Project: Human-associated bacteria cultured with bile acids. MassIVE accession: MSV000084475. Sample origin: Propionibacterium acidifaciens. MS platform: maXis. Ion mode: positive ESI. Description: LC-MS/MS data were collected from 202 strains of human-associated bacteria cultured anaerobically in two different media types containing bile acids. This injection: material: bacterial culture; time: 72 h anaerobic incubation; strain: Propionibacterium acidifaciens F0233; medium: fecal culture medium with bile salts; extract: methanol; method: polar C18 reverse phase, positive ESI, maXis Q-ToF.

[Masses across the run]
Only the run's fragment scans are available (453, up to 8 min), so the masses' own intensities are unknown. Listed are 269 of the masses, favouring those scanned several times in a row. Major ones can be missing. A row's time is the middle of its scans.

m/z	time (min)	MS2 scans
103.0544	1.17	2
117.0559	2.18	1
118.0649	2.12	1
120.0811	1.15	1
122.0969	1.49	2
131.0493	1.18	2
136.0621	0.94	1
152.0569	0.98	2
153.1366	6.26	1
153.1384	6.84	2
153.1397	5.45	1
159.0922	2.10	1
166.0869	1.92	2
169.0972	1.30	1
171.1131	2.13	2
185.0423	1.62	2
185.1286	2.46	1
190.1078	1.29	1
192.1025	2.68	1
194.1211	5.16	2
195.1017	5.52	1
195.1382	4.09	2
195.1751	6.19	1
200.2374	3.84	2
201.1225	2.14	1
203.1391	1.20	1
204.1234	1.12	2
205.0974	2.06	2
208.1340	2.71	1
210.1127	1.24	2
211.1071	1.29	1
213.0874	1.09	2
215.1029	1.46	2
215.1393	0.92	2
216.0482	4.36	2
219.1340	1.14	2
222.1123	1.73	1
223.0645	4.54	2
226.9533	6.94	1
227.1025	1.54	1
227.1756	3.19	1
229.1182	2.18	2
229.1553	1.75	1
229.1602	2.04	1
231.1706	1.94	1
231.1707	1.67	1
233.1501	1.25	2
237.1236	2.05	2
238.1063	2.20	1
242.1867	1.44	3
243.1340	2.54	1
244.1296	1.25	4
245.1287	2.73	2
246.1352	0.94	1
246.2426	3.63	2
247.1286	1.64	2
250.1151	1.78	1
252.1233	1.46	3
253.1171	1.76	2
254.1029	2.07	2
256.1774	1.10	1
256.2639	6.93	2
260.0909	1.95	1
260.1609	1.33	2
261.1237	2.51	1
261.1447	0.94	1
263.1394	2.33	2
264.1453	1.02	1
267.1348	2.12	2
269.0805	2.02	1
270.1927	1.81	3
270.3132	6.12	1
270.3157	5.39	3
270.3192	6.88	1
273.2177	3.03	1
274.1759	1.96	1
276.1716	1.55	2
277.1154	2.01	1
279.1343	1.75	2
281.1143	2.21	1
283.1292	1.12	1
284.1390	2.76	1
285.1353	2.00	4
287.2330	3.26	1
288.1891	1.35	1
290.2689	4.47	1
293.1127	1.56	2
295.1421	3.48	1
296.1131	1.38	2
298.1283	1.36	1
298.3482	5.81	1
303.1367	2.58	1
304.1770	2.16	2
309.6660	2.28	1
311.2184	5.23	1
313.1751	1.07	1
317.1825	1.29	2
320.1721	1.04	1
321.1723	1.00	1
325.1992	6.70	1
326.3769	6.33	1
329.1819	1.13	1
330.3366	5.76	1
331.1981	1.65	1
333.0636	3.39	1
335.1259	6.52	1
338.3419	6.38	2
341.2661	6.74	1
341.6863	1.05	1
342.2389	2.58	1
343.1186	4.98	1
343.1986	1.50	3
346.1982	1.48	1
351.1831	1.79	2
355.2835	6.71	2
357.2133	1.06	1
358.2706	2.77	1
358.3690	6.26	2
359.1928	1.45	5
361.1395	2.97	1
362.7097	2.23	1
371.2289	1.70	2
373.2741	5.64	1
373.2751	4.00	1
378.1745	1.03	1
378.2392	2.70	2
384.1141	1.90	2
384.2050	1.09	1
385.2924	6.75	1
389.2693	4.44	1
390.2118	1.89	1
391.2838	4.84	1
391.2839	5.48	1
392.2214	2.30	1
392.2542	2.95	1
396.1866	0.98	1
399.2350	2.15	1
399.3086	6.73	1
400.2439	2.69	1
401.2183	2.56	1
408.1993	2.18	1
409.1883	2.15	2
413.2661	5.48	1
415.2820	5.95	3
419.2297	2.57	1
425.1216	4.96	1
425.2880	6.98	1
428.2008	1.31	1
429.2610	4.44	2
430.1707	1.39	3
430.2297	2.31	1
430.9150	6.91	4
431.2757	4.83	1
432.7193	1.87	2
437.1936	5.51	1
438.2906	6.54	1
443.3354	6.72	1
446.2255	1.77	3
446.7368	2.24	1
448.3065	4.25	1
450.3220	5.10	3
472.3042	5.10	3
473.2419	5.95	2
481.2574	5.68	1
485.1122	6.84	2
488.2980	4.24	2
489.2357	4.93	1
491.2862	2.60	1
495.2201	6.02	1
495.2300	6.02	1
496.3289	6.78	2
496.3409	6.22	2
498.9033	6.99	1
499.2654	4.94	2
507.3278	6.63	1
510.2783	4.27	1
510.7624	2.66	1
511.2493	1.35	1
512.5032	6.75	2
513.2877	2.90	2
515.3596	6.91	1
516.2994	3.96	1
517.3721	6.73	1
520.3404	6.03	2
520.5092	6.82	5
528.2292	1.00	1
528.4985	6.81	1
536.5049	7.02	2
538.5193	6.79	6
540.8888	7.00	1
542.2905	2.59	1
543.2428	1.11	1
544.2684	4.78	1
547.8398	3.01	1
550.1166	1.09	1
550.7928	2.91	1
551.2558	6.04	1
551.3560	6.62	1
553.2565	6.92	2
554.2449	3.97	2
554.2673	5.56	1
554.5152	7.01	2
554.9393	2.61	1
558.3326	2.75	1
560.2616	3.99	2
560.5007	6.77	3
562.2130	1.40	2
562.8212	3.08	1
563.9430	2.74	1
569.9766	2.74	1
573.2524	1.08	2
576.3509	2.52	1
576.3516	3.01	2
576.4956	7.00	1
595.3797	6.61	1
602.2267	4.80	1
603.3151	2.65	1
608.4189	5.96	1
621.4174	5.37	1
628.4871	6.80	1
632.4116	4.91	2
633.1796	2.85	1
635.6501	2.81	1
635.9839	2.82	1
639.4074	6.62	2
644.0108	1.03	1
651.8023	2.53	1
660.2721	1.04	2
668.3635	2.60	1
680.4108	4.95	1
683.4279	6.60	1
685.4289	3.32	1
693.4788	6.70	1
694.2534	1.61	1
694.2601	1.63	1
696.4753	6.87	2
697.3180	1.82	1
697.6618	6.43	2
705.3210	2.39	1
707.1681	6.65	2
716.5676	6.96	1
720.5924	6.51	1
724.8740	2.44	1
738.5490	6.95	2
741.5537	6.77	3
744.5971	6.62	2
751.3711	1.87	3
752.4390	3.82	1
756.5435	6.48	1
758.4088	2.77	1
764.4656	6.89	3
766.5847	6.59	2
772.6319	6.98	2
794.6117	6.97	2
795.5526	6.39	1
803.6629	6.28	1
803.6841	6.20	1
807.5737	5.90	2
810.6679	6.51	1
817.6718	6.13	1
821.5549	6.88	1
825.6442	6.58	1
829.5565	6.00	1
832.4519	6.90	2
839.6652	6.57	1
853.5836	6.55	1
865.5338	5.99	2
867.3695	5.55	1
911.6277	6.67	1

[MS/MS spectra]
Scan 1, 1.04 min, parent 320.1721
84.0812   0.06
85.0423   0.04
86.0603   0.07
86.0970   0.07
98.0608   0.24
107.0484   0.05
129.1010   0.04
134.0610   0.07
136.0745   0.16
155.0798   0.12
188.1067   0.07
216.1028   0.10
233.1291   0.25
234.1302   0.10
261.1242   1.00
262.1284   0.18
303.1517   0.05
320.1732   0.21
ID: Tentatively N=C(N)NCCCC1NC(=O)C(Cc2ccc(O)cc2)NC1=O or a related isomer (C15H21N5O3, [M+H]+). (p = 0.68)

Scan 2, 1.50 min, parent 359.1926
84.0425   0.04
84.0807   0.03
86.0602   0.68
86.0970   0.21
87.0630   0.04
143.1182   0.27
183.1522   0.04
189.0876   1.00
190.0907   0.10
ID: Fragment formulas: 189.0876 C7H13N2O4+, 143.1182 C7H15N2O+, 86.0970 C5H12N+, 86.0602 C4H8NO+. Likely formula C15H26N4O6 ([M+H]+, ion C15H27N4O6+). (p = 0.97). Likely class: Carboxylic acids and derivatives.
Possible structures for C15H26N4O6 [M+H]+ (probability): CC(C)CC(NC(=O)CN)C(=O)N1CC(O)CC1C(=O)NCC(=O)O (in silico) 10% | CCC(C)C(NC(=O)CN)C(=O)N1CC(O)CC1C(=O)NCC(=O)O (in silico) 4% | not listed 86%

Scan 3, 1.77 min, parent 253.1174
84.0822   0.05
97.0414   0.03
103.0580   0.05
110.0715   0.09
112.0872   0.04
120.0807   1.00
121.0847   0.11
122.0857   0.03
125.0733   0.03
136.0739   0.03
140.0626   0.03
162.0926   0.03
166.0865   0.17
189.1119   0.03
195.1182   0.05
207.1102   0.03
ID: Assigned ions: 166.0865 C9H12NO2+, 120.0807 C8H10N+. Tentatively Ser-phe, NC(CO)C(=O)NC(Cc1ccccc1)C(=O)O or a related isomer (C12H16N2O4, [M+H]+). (p = 0.64) Likely class: Carboxylic acids and derivatives.

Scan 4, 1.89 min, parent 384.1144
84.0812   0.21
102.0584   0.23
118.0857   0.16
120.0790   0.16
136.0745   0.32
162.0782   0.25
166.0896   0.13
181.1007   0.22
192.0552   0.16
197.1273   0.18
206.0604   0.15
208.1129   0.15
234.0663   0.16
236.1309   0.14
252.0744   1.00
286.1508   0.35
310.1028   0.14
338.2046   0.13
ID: Fragment formulas: 310.1028 C13H16N3O6+, 162.0782 C7H8N5+, 118.0857 C5H12NO2+, 84.0812 C5H10N+. [M+H]+ of C14H17N5O8; best candidate, uncertain: S-N6-succinyladenosine, O=C(O)CC(Nc1ncnc2c1ncn2C1OC(CO)C(O)C1O)C(=O)O. (p = 0.63).
Possible structures for C14H17N5O8 [M+H]+ (probability): S-N6-succinyladenosine, O=C(O)CC(Nc1ncnc2c1ncn2C1OC(CO)C(O)C1O)C(=O)O 63% | Nc1nc2c(c(=O)[nH]1)n(CC=CC(=O)O)c(=O)n2C1OC(CO)C(O)C1O 5% | not listed 32%

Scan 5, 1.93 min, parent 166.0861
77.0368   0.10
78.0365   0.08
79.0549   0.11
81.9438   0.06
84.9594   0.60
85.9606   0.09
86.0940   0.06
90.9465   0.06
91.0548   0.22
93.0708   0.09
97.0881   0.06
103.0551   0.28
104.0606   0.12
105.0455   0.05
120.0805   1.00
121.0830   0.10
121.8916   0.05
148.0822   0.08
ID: Neutral losses: CH2O2 to 120.0805, C2H5NO2 to 91.0548. Peaks explained: 120.0805 C8H10N+, 103.0551 C8H7+, 93.0708 C7H9+, 91.0548 C7H7+, 79.0549 C6H7+. [M+H]+ of C9H11NO2, probably Phenylalanine, NC(Cc1ccccc1)C(=O)O. (p = 0.87). Likely class: Carboxylic acids and derivatives.
Possible structures for C9H11NO2 [M+H]+ (probability): Phenylalanine, NC(Cc1ccccc1)C(=O)O 87% | not listed 13%

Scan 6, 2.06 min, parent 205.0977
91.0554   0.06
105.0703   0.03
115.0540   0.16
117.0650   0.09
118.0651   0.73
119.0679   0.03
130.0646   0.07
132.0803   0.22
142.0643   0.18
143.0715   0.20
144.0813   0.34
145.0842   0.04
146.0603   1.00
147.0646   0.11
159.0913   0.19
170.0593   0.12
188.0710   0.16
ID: Peaks explained: 146.0603 C9H8NO+, 118.0651 C8H8N+. C11H12N2O2, seen as [M+H]+. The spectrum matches Tryptophan, NC(Cc1c[nH]c2ccccc12)C(=O)O (MSI level 2).

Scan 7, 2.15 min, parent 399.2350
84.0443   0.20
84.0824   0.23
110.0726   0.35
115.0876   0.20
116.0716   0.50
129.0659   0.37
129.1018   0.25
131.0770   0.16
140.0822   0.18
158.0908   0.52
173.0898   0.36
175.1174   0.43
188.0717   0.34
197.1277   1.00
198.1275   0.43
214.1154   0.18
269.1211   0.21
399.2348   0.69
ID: Assigned ions: 198.1275 C14H16N+, 197.1277 C10H17N2O2+, 116.0716 C5H10NO2+. Tentatively Pyroglutamylisoleucylarginine, CCC(C)C(NC(=O)C1CCC(=O)N1)C(=O)NC(CCCN=C(N)N)C(=O)O or a related isomer (C17H30N6O5, [M+H]+). (p = 0.56)

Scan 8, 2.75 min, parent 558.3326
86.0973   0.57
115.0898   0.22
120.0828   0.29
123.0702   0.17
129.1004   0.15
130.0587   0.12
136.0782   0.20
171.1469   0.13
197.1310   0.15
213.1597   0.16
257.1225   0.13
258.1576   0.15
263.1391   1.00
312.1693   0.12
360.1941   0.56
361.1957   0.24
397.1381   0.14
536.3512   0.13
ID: Assigned ions: 360.1941 C24H26NO2+, 263.1391 C14H19N2O3+, 213.1597 C11H21N2O2+, 86.0973 C5H12N+. [M+H]+ of C34H43N3O4, probably Cc1cc(CCCC(CC(=O)NO)C(=O)NC(C(=O)NC(C)c2ccccc2)C(C)(C)C)ccc1-c1ccccc1.

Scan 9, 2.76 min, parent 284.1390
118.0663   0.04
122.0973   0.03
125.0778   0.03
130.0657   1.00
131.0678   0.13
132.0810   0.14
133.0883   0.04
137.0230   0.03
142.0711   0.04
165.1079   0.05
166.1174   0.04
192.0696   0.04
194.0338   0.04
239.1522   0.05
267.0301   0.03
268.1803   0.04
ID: Assigned ions: 132.0810 C9H10N+, 130.0657 C9H8N+. Tentatively cyclo(L-Trp-L-Pro), O=C1NC(Cc2c[nH]c3ccccc23)C(=O)N2CCCC12 or a related isomer (C16H17N3O2, [M+H]+). (p = 0.56)

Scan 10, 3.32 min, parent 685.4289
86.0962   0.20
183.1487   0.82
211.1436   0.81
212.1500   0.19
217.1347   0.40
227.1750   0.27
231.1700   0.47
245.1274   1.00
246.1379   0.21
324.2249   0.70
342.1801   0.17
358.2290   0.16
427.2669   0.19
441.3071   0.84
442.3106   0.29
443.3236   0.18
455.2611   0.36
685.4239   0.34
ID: Assigned ions: 441.3071 C22H41N4O5+, 245.1274 C14H17N2O2+. Tentatively CCC(C)C(NC(=O)C(NC(=O)C1CCCN1C(=O)C(Cc1ccccc1)NC(=O)C1CCCN1)C(C)CC)C(=O)NC(C(=O)O)C(C)C or a related isomer (C36H56N6O7, [M+H]+). (p = 0.52). Likely class: Polypeptides.
Possible structures for C36H56N6O7 [M+H]+ (probability): CCC(C)C(NC(=O)C(NC(=O)C1CCCN1C(=O)C(Cc1ccccc1)NC(=O)C1CCCN1)C(C)CC)C(=O)NC(C(=O)O)C(C)C 15% | not listed 85%

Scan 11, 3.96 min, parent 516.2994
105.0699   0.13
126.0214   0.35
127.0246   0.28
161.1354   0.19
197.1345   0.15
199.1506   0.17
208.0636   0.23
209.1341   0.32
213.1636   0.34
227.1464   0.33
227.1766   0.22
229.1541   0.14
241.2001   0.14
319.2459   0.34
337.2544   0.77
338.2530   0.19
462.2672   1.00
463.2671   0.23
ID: Fragments: 462.2672 C26H40NO4S+, 227.1464 C13H23OS+, 213.1636 C16H21+, 208.0636 C7H14NO4S+, 161.1354 C9H21S+, 126.0214 C2H8NO3S+. Formula C26H45NO7S, ion [M+H]+. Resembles Taurocholic acid (CC(CCC(=O)NCCS(=O)(=O)O)C1CCC2C3C(O)CC4CC(O)CCC4(C)C3CC(O)C12C) but not peak for peak; possibly an isomer.

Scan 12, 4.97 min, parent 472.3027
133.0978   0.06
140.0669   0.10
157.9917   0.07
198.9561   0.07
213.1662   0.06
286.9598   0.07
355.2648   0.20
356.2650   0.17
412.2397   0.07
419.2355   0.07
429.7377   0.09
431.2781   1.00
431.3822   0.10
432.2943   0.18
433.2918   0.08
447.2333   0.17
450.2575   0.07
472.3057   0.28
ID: Likely glycodeoxycholic acid, CC(CCC(=O)NCC(=O)O)C1CCC2C3CCC4CC(O)CCC4(C)C3CC(O)C12C or a close isomer (C26H43NO5, [M+Na]+). A better scan would help confirm this. (p = 0.80).
Possible structures for C26H43NO5 [M+Na]+ (probability): glycodeoxycholic acid, CC(CCC(=O)NCC(=O)O)C1CCC2C3CCC4CC(O)CCC4(C)C3CC(O)C12C 28% | Glycohyodeoxycholic acid, CC(CCC(=O)NCC(=O)O)C1CCC2C3CC(O)C4CC(O)CCC4(C)C3CCC12C 4% | CC(CCC(=O)O)C1CCC2C3CCC4CC(OC(=O)CN)CCC4(C)C3CC(O)C12C 4% | not listed 64%

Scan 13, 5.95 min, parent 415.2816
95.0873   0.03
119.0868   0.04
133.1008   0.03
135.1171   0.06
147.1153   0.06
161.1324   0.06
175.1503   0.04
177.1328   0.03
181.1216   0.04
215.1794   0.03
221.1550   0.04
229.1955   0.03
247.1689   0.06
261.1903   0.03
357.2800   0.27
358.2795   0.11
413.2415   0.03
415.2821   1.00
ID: Peaks explained: 357.2800 C24H37O2+, 247.1689 C16H23O2+, 161.1324 C12H17+, 135.1171 C10H15+. ChenoDeoxyCholic acid, CC(CCC(=O)O)C1CCC2C3C(O)CC4CC(O)CCC4(C)C3CCC12C or a close isomer (C24H40O4, [M+Na]+). (p = 0.94) Likely class: Steroids and steroid derivatives.

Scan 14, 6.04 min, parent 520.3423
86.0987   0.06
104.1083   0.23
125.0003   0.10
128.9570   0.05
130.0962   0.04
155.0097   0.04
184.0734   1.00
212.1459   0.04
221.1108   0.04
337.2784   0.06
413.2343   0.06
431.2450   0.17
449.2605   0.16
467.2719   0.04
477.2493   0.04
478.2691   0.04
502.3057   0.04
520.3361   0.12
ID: Assigned ions: 184.0734 C5H15NO4P+, 155.0097 C3H8O5P+, 125.0003 C2H6O4P+. Lipid: LPC 18:2 (C26H50NO7P, [M+H]+).

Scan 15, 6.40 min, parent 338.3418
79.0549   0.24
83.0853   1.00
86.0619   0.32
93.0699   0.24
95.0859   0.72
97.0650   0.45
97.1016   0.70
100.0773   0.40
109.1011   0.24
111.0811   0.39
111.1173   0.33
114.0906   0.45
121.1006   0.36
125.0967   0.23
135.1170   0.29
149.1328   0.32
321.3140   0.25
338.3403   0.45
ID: Fragments: 114.0906 C6H12NO+, 111.0811 C7H11O+, 97.1016 C7H13+, 97.0650 C6H9O+, 95.0859 C7H11+, 83.0853 C6H11+. Level 3: C22H43NO | [M+H]+ | FA 22:1 amide or isomer.

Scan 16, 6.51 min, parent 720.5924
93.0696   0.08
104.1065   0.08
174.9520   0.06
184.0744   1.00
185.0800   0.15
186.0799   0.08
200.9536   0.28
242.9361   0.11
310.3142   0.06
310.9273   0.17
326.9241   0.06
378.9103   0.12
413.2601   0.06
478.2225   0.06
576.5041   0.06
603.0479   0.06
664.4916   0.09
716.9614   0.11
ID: Assigned product ions: 184.0744 C5H15NO4P+, 104.1065 C5H14NO+, 93.0696 C7H9+. ether phosphatidylcholine; PC O-32:0; C40H82NO7P; [M+H]+.

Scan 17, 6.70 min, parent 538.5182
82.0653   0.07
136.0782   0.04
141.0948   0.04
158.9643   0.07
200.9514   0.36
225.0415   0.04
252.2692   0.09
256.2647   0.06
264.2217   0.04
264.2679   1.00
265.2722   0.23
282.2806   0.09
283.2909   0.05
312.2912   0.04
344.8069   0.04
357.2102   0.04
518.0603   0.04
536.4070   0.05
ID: Fragment formulas: 282.2806 C18H36NO+, 264.2679 C18H34N+. The fragments point to ceramide: Cer 18:1;O2/16:0, C34H67NO3, [M+H]+.

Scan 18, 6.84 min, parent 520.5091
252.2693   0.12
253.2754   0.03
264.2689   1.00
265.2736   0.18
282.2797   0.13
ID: Peaks explained: 282.2797 C18H36NO+, 264.2689 C18H34N+, 252.2693 C17H34N+. The fragments point to ceramide: Cer 18:1;O2/16:0, C34H67NO3, [M+H-H2O]+.

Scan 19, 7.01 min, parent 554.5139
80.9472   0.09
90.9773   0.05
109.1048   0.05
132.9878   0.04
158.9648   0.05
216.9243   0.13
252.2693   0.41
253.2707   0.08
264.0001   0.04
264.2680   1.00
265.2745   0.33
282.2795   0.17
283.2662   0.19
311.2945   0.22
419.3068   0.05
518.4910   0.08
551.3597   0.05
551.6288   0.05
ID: Assigned ions: 311.2945 C20H39O2+, 264.2680 C18H34N+, 252.2693 C17H34N+. Probably Cer 34:1;O3, C34H67NO4, as [M+H]+. (p = 0.74)

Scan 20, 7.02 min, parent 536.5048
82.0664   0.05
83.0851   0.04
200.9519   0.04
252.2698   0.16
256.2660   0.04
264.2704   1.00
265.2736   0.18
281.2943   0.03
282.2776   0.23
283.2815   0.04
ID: Elutes with scan 19, and together they fit one molecule, C34H67NO4, as [M+H]+ there and [M+H-H2O]+ here. Without that clue: Fragment formulas: 282.2776 C18H36NO+, 252.2698 C17H34N+, 83.0851 C6H11+. Fragments are those of a ceramide. Mass fits Cer 18:1;O2/16:1, C34H65NO3, as [M+H]+.

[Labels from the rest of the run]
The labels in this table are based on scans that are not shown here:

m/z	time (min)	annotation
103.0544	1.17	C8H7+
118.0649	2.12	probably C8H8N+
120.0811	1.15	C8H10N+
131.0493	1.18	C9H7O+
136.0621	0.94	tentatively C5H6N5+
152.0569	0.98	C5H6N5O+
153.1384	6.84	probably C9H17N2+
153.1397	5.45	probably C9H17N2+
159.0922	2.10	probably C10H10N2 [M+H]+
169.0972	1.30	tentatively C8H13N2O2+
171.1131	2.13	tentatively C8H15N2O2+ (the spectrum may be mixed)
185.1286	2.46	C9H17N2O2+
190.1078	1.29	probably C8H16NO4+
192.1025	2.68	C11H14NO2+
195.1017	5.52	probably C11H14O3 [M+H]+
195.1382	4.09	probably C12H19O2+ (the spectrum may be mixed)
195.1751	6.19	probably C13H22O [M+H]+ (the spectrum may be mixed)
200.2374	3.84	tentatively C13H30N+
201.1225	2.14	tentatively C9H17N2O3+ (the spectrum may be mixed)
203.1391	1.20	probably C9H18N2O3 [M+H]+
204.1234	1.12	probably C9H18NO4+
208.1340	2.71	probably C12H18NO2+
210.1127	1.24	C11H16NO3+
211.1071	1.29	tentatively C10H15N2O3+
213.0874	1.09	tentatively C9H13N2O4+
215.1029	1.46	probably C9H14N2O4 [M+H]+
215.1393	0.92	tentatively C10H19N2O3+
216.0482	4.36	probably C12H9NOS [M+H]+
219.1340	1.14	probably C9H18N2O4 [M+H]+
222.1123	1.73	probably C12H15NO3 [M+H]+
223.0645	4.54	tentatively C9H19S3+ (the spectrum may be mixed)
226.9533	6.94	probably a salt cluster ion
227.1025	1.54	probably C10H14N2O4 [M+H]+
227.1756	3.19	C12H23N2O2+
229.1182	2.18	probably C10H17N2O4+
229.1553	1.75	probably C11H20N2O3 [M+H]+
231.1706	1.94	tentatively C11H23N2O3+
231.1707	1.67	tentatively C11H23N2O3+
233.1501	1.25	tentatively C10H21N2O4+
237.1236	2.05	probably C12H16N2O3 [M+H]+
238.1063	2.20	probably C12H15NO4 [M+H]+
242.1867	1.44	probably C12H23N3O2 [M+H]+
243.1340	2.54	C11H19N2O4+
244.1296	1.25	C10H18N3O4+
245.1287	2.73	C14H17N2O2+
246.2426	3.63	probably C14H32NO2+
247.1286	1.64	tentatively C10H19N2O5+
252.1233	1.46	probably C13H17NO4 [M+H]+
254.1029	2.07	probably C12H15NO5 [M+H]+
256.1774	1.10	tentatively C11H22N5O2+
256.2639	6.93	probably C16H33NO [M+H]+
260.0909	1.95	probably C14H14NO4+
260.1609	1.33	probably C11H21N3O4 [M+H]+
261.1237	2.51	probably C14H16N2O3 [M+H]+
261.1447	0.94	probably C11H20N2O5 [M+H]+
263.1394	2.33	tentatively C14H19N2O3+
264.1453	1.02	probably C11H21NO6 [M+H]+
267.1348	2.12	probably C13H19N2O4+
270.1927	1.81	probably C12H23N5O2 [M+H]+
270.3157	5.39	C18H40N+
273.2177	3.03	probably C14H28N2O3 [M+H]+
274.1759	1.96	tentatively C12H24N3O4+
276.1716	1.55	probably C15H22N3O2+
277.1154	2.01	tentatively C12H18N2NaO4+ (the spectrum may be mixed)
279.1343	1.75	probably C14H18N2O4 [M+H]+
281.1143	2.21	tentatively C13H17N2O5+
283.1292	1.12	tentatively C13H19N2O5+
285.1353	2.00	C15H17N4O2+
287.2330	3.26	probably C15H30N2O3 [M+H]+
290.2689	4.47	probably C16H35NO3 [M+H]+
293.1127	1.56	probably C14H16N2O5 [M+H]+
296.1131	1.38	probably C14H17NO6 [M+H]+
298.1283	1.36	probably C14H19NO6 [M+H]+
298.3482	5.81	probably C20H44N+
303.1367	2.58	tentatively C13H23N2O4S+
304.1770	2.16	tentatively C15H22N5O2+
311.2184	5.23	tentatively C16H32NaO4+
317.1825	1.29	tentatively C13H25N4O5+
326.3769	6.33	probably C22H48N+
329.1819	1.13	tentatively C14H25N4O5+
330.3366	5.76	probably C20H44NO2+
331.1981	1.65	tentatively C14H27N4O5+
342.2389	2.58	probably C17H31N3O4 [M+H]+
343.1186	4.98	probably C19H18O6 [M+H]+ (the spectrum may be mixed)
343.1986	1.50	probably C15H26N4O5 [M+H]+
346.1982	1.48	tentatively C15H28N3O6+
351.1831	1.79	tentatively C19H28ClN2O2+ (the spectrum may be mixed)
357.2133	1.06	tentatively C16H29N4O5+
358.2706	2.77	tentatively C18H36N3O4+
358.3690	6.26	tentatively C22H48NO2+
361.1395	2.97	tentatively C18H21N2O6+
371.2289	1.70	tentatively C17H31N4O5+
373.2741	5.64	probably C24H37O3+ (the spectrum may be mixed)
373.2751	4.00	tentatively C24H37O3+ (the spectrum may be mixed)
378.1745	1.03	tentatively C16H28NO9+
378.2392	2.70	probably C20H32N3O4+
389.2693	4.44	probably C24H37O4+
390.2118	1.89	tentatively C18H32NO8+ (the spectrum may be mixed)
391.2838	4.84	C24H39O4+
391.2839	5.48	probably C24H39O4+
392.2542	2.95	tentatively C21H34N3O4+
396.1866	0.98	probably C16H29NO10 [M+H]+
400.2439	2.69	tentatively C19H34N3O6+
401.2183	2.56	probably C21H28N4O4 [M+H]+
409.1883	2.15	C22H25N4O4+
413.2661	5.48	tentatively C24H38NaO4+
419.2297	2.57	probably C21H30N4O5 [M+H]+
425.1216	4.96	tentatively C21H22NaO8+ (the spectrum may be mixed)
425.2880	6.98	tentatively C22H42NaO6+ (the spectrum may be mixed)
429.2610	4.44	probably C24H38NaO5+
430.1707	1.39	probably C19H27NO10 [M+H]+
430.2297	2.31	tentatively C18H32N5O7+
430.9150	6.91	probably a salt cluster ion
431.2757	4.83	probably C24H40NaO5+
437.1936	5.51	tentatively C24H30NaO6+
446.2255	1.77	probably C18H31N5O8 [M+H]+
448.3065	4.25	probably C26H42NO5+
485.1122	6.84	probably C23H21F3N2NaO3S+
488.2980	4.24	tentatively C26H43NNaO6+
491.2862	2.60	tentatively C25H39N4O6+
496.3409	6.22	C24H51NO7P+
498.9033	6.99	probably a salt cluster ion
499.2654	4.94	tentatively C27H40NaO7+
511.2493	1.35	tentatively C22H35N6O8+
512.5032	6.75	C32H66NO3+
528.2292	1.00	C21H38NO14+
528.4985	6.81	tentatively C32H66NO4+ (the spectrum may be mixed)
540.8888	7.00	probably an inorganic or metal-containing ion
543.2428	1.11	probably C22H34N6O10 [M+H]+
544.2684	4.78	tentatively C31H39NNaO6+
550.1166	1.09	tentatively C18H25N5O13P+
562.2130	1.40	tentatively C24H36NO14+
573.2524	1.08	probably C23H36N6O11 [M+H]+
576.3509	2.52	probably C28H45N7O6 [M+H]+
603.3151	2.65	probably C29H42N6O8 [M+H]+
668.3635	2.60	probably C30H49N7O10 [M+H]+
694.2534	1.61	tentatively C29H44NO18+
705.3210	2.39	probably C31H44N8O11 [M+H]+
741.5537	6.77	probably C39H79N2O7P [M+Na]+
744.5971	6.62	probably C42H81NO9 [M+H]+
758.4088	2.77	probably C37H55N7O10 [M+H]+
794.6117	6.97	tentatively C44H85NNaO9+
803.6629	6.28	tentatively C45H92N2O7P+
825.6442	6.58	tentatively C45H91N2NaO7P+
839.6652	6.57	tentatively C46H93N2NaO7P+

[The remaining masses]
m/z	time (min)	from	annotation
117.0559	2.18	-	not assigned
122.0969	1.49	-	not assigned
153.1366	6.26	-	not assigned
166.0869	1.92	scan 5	likely Phenylalanine, C9H11NO2 [M+H]+
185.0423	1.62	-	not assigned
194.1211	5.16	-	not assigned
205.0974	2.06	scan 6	putatively Tryptophan, C11H12N2O2 [M+H]+
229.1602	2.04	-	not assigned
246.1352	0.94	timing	probably [M+H-H2O]+ of the molecule that gives 264.1453 (C11H21NO6)
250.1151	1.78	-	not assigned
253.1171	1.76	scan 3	tentatively Ser-phe or an isomer, C12H16N2O4 [M+H]+
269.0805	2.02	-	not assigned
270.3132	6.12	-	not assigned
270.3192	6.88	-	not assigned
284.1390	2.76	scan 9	tentatively cyclo(L-Trp-L-Pro) or an isomer, C16H17N3O2 [M+H]+
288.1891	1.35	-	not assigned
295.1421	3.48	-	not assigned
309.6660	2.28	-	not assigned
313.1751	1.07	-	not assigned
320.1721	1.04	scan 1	tentatively N=C(N)NCCCC1NC(=O)C(Cc2ccc(O)cc2)NC1=O or an isomer, C15H21N5O3 [M+H]+
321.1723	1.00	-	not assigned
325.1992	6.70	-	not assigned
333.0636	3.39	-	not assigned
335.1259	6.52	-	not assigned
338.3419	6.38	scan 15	tentatively FA 22:1 amide or an isomer, C22H43NO [M+H]+, usually a lab contaminant
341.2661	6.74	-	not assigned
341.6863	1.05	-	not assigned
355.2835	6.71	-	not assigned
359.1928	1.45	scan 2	probably C15H26N4O6 [M+H]+
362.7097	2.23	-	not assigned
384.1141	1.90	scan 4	tentatively S-N6-succinyladenosine, C14H17N5O8 [M+H]+
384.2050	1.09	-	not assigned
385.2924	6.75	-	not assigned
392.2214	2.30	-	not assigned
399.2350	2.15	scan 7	tentatively Pyroglutamylisoleucylarginine or an isomer, C17H30N6O5 [M+H]+
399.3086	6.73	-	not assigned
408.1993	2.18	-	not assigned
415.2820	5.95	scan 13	ChenoDeoxyCholic acid or an isomer, C24H40O4 [M+Na]+
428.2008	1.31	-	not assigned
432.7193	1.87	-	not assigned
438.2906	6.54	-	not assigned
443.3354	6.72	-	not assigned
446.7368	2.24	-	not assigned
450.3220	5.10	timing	probably [M+H]+ of the molecule that gives 472.3042 (likely glycodeoxycholic acid or an isomer)
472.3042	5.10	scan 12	likely glycodeoxycholic acid or an isomer, C26H43NO5 [M+Na]+
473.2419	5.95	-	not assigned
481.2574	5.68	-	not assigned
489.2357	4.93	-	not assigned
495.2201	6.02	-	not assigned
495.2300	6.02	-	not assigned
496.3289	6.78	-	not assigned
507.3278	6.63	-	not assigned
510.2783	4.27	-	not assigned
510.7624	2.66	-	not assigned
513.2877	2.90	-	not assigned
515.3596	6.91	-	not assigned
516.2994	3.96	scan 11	tentatively Taurocholic acid or an isomer, C26H45NO7S [M+H]+
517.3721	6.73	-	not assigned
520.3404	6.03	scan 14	LPC 18:2, C26H50NO7P [M+H]+
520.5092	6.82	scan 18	Cer 18:1;O2/16:0, C34H67NO3 [M+H-H2O]+
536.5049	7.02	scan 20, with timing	Cer 18:1;O2/16:1, C34H65NO3 [M+H]+, though it may just be [M+H-H2O]+ of the molecule that gives 554.5152 (likely Cer 34:1;O3)
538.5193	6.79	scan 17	Cer 18:1;O2/16:0, C34H67NO3 [M+H]+
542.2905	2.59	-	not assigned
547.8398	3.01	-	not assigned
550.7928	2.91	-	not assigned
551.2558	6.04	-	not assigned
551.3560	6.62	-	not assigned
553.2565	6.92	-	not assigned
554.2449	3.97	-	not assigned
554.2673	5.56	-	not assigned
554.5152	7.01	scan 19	likely Cer 34:1;O3, C34H67NO4 [M+H]+
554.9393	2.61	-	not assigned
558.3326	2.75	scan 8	likely Cc1cc(CCCC(CC(=O)NO)C(=O)NC(C(=O)NC(C)c2ccccc2)C(C)(C)C)ccc1-c1ccccc1, C34H43N3O4 [M+H]+
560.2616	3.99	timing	probably [M+2Na-H]+ of the molecule that gives 516.2994 (tentatively Taurocholic acid or an isomer)
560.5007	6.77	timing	probably [M+Na]+ of the molecule that gives 538.5193 (Cer 18:1;O2/16:0)
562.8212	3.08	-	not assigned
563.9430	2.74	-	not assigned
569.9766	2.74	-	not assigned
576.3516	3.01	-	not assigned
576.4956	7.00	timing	probably [M+Na]+ of the molecule that gives 554.5152 (likely Cer 34:1;O3)
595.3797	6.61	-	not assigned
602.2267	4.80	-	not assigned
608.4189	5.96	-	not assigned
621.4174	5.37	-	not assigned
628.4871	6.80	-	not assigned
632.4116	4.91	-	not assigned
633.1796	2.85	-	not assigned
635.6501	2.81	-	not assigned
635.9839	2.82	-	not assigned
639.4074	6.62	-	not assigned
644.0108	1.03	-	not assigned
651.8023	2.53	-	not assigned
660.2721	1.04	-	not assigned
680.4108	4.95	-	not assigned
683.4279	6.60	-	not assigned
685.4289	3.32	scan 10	tentatively CCC(C)C(NC(=O)C(NC(=O)C1CCCN1C(=O)C(Cc1ccccc1)NC(=O)C1CCCN1)C(C)CC)C(=O)NC(C(=O)O)C(C)C or an isomer, C36H56N6O7 [M+H]+
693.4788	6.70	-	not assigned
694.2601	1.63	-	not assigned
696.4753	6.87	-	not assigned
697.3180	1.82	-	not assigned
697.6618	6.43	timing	probably [2M+Na]+ of the molecule that gives 338.3419 (tentatively FA 22:1 amide or an isomer), usually a lab contaminant
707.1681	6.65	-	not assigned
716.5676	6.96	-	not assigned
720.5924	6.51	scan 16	PC O-32:0, C40H82NO7P [M+H]+
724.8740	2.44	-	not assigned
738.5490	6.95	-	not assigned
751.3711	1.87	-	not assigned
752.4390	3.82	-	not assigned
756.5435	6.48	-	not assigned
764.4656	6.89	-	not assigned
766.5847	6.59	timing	probably [M+Na]+ of the molecule that gives 744.5971 (C42H81NO9)
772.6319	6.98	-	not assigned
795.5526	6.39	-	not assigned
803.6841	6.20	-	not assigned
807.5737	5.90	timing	probably [2M+Na]+ of the molecule that gives 415.2820 (ChenoDeoxyCholic acid or an isomer)
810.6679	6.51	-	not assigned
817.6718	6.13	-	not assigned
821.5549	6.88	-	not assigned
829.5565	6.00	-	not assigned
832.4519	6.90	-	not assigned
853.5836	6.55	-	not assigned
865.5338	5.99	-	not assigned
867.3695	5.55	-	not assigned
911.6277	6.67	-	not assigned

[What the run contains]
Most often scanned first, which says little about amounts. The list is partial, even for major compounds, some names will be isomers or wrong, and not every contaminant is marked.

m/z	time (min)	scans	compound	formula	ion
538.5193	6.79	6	Cer 18:1;O2/16:0	C34H67NO3	[M+H]+
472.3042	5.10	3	likely glycodeoxycholic acid or an isomer	C26H43NO5	[M+Na]+
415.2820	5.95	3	ChenoDeoxyCholic acid or an isomer	C24H40O4	[M+Na]+
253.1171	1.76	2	tentatively Ser-phe or an isomer	C12H16N2O4	[M+H]+
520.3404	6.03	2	LPC 18:2	C26H50NO7P	[M+H]+
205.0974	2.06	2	putatively Tryptophan	C11H12N2O2	[M+H]+
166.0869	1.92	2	likely Phenylalanine	C9H11NO2	[M+H]+
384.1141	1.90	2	tentatively S-N6-succinyladenosine	C14H17N5O8	[M+H]+
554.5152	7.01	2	likely Cer 34:1;O3	C34H67NO4	[M+H]+
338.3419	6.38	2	tentatively FA 22:1 amide or an isomer, usually a lab contaminant	C22H43NO	[M+H]+
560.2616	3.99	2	tentatively Taurocholic acid or an isomer	C26H45NO7S	probably [M+2Na-H]+
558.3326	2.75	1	likely Cc1cc(CCCC(CC(=O)NO)C(=O)NC(C(=O)NC(C)c2ccccc2)C(C)(C)C)ccc1-c1ccccc1	C34H43N3O4	[M+H]+
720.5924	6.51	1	PC O-32:0	C40H82NO7P	[M+H]+
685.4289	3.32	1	tentatively CCC(C)C(NC(=O)C(NC(=O)C1CCCN1C(=O)C(Cc1ccccc1)NC(=O)C1CCCN1)C(C)CC)C(=O)NC(C(=O)O)C(C)C or an isomer	C36H56N6O7	[M+H]+
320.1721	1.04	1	tentatively N=C(N)NCCCC1NC(=O)C(Cc2ccc(O)cc2)NC1=O or an isomer	C15H21N5O3	[M+H]+
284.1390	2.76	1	tentatively cyclo(L-Trp-L-Pro) or an isomer	C16H17N3O2	[M+H]+
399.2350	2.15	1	tentatively Pyroglutamylisoleucylarginine or an isomer	C17H30N6O5	[M+H]+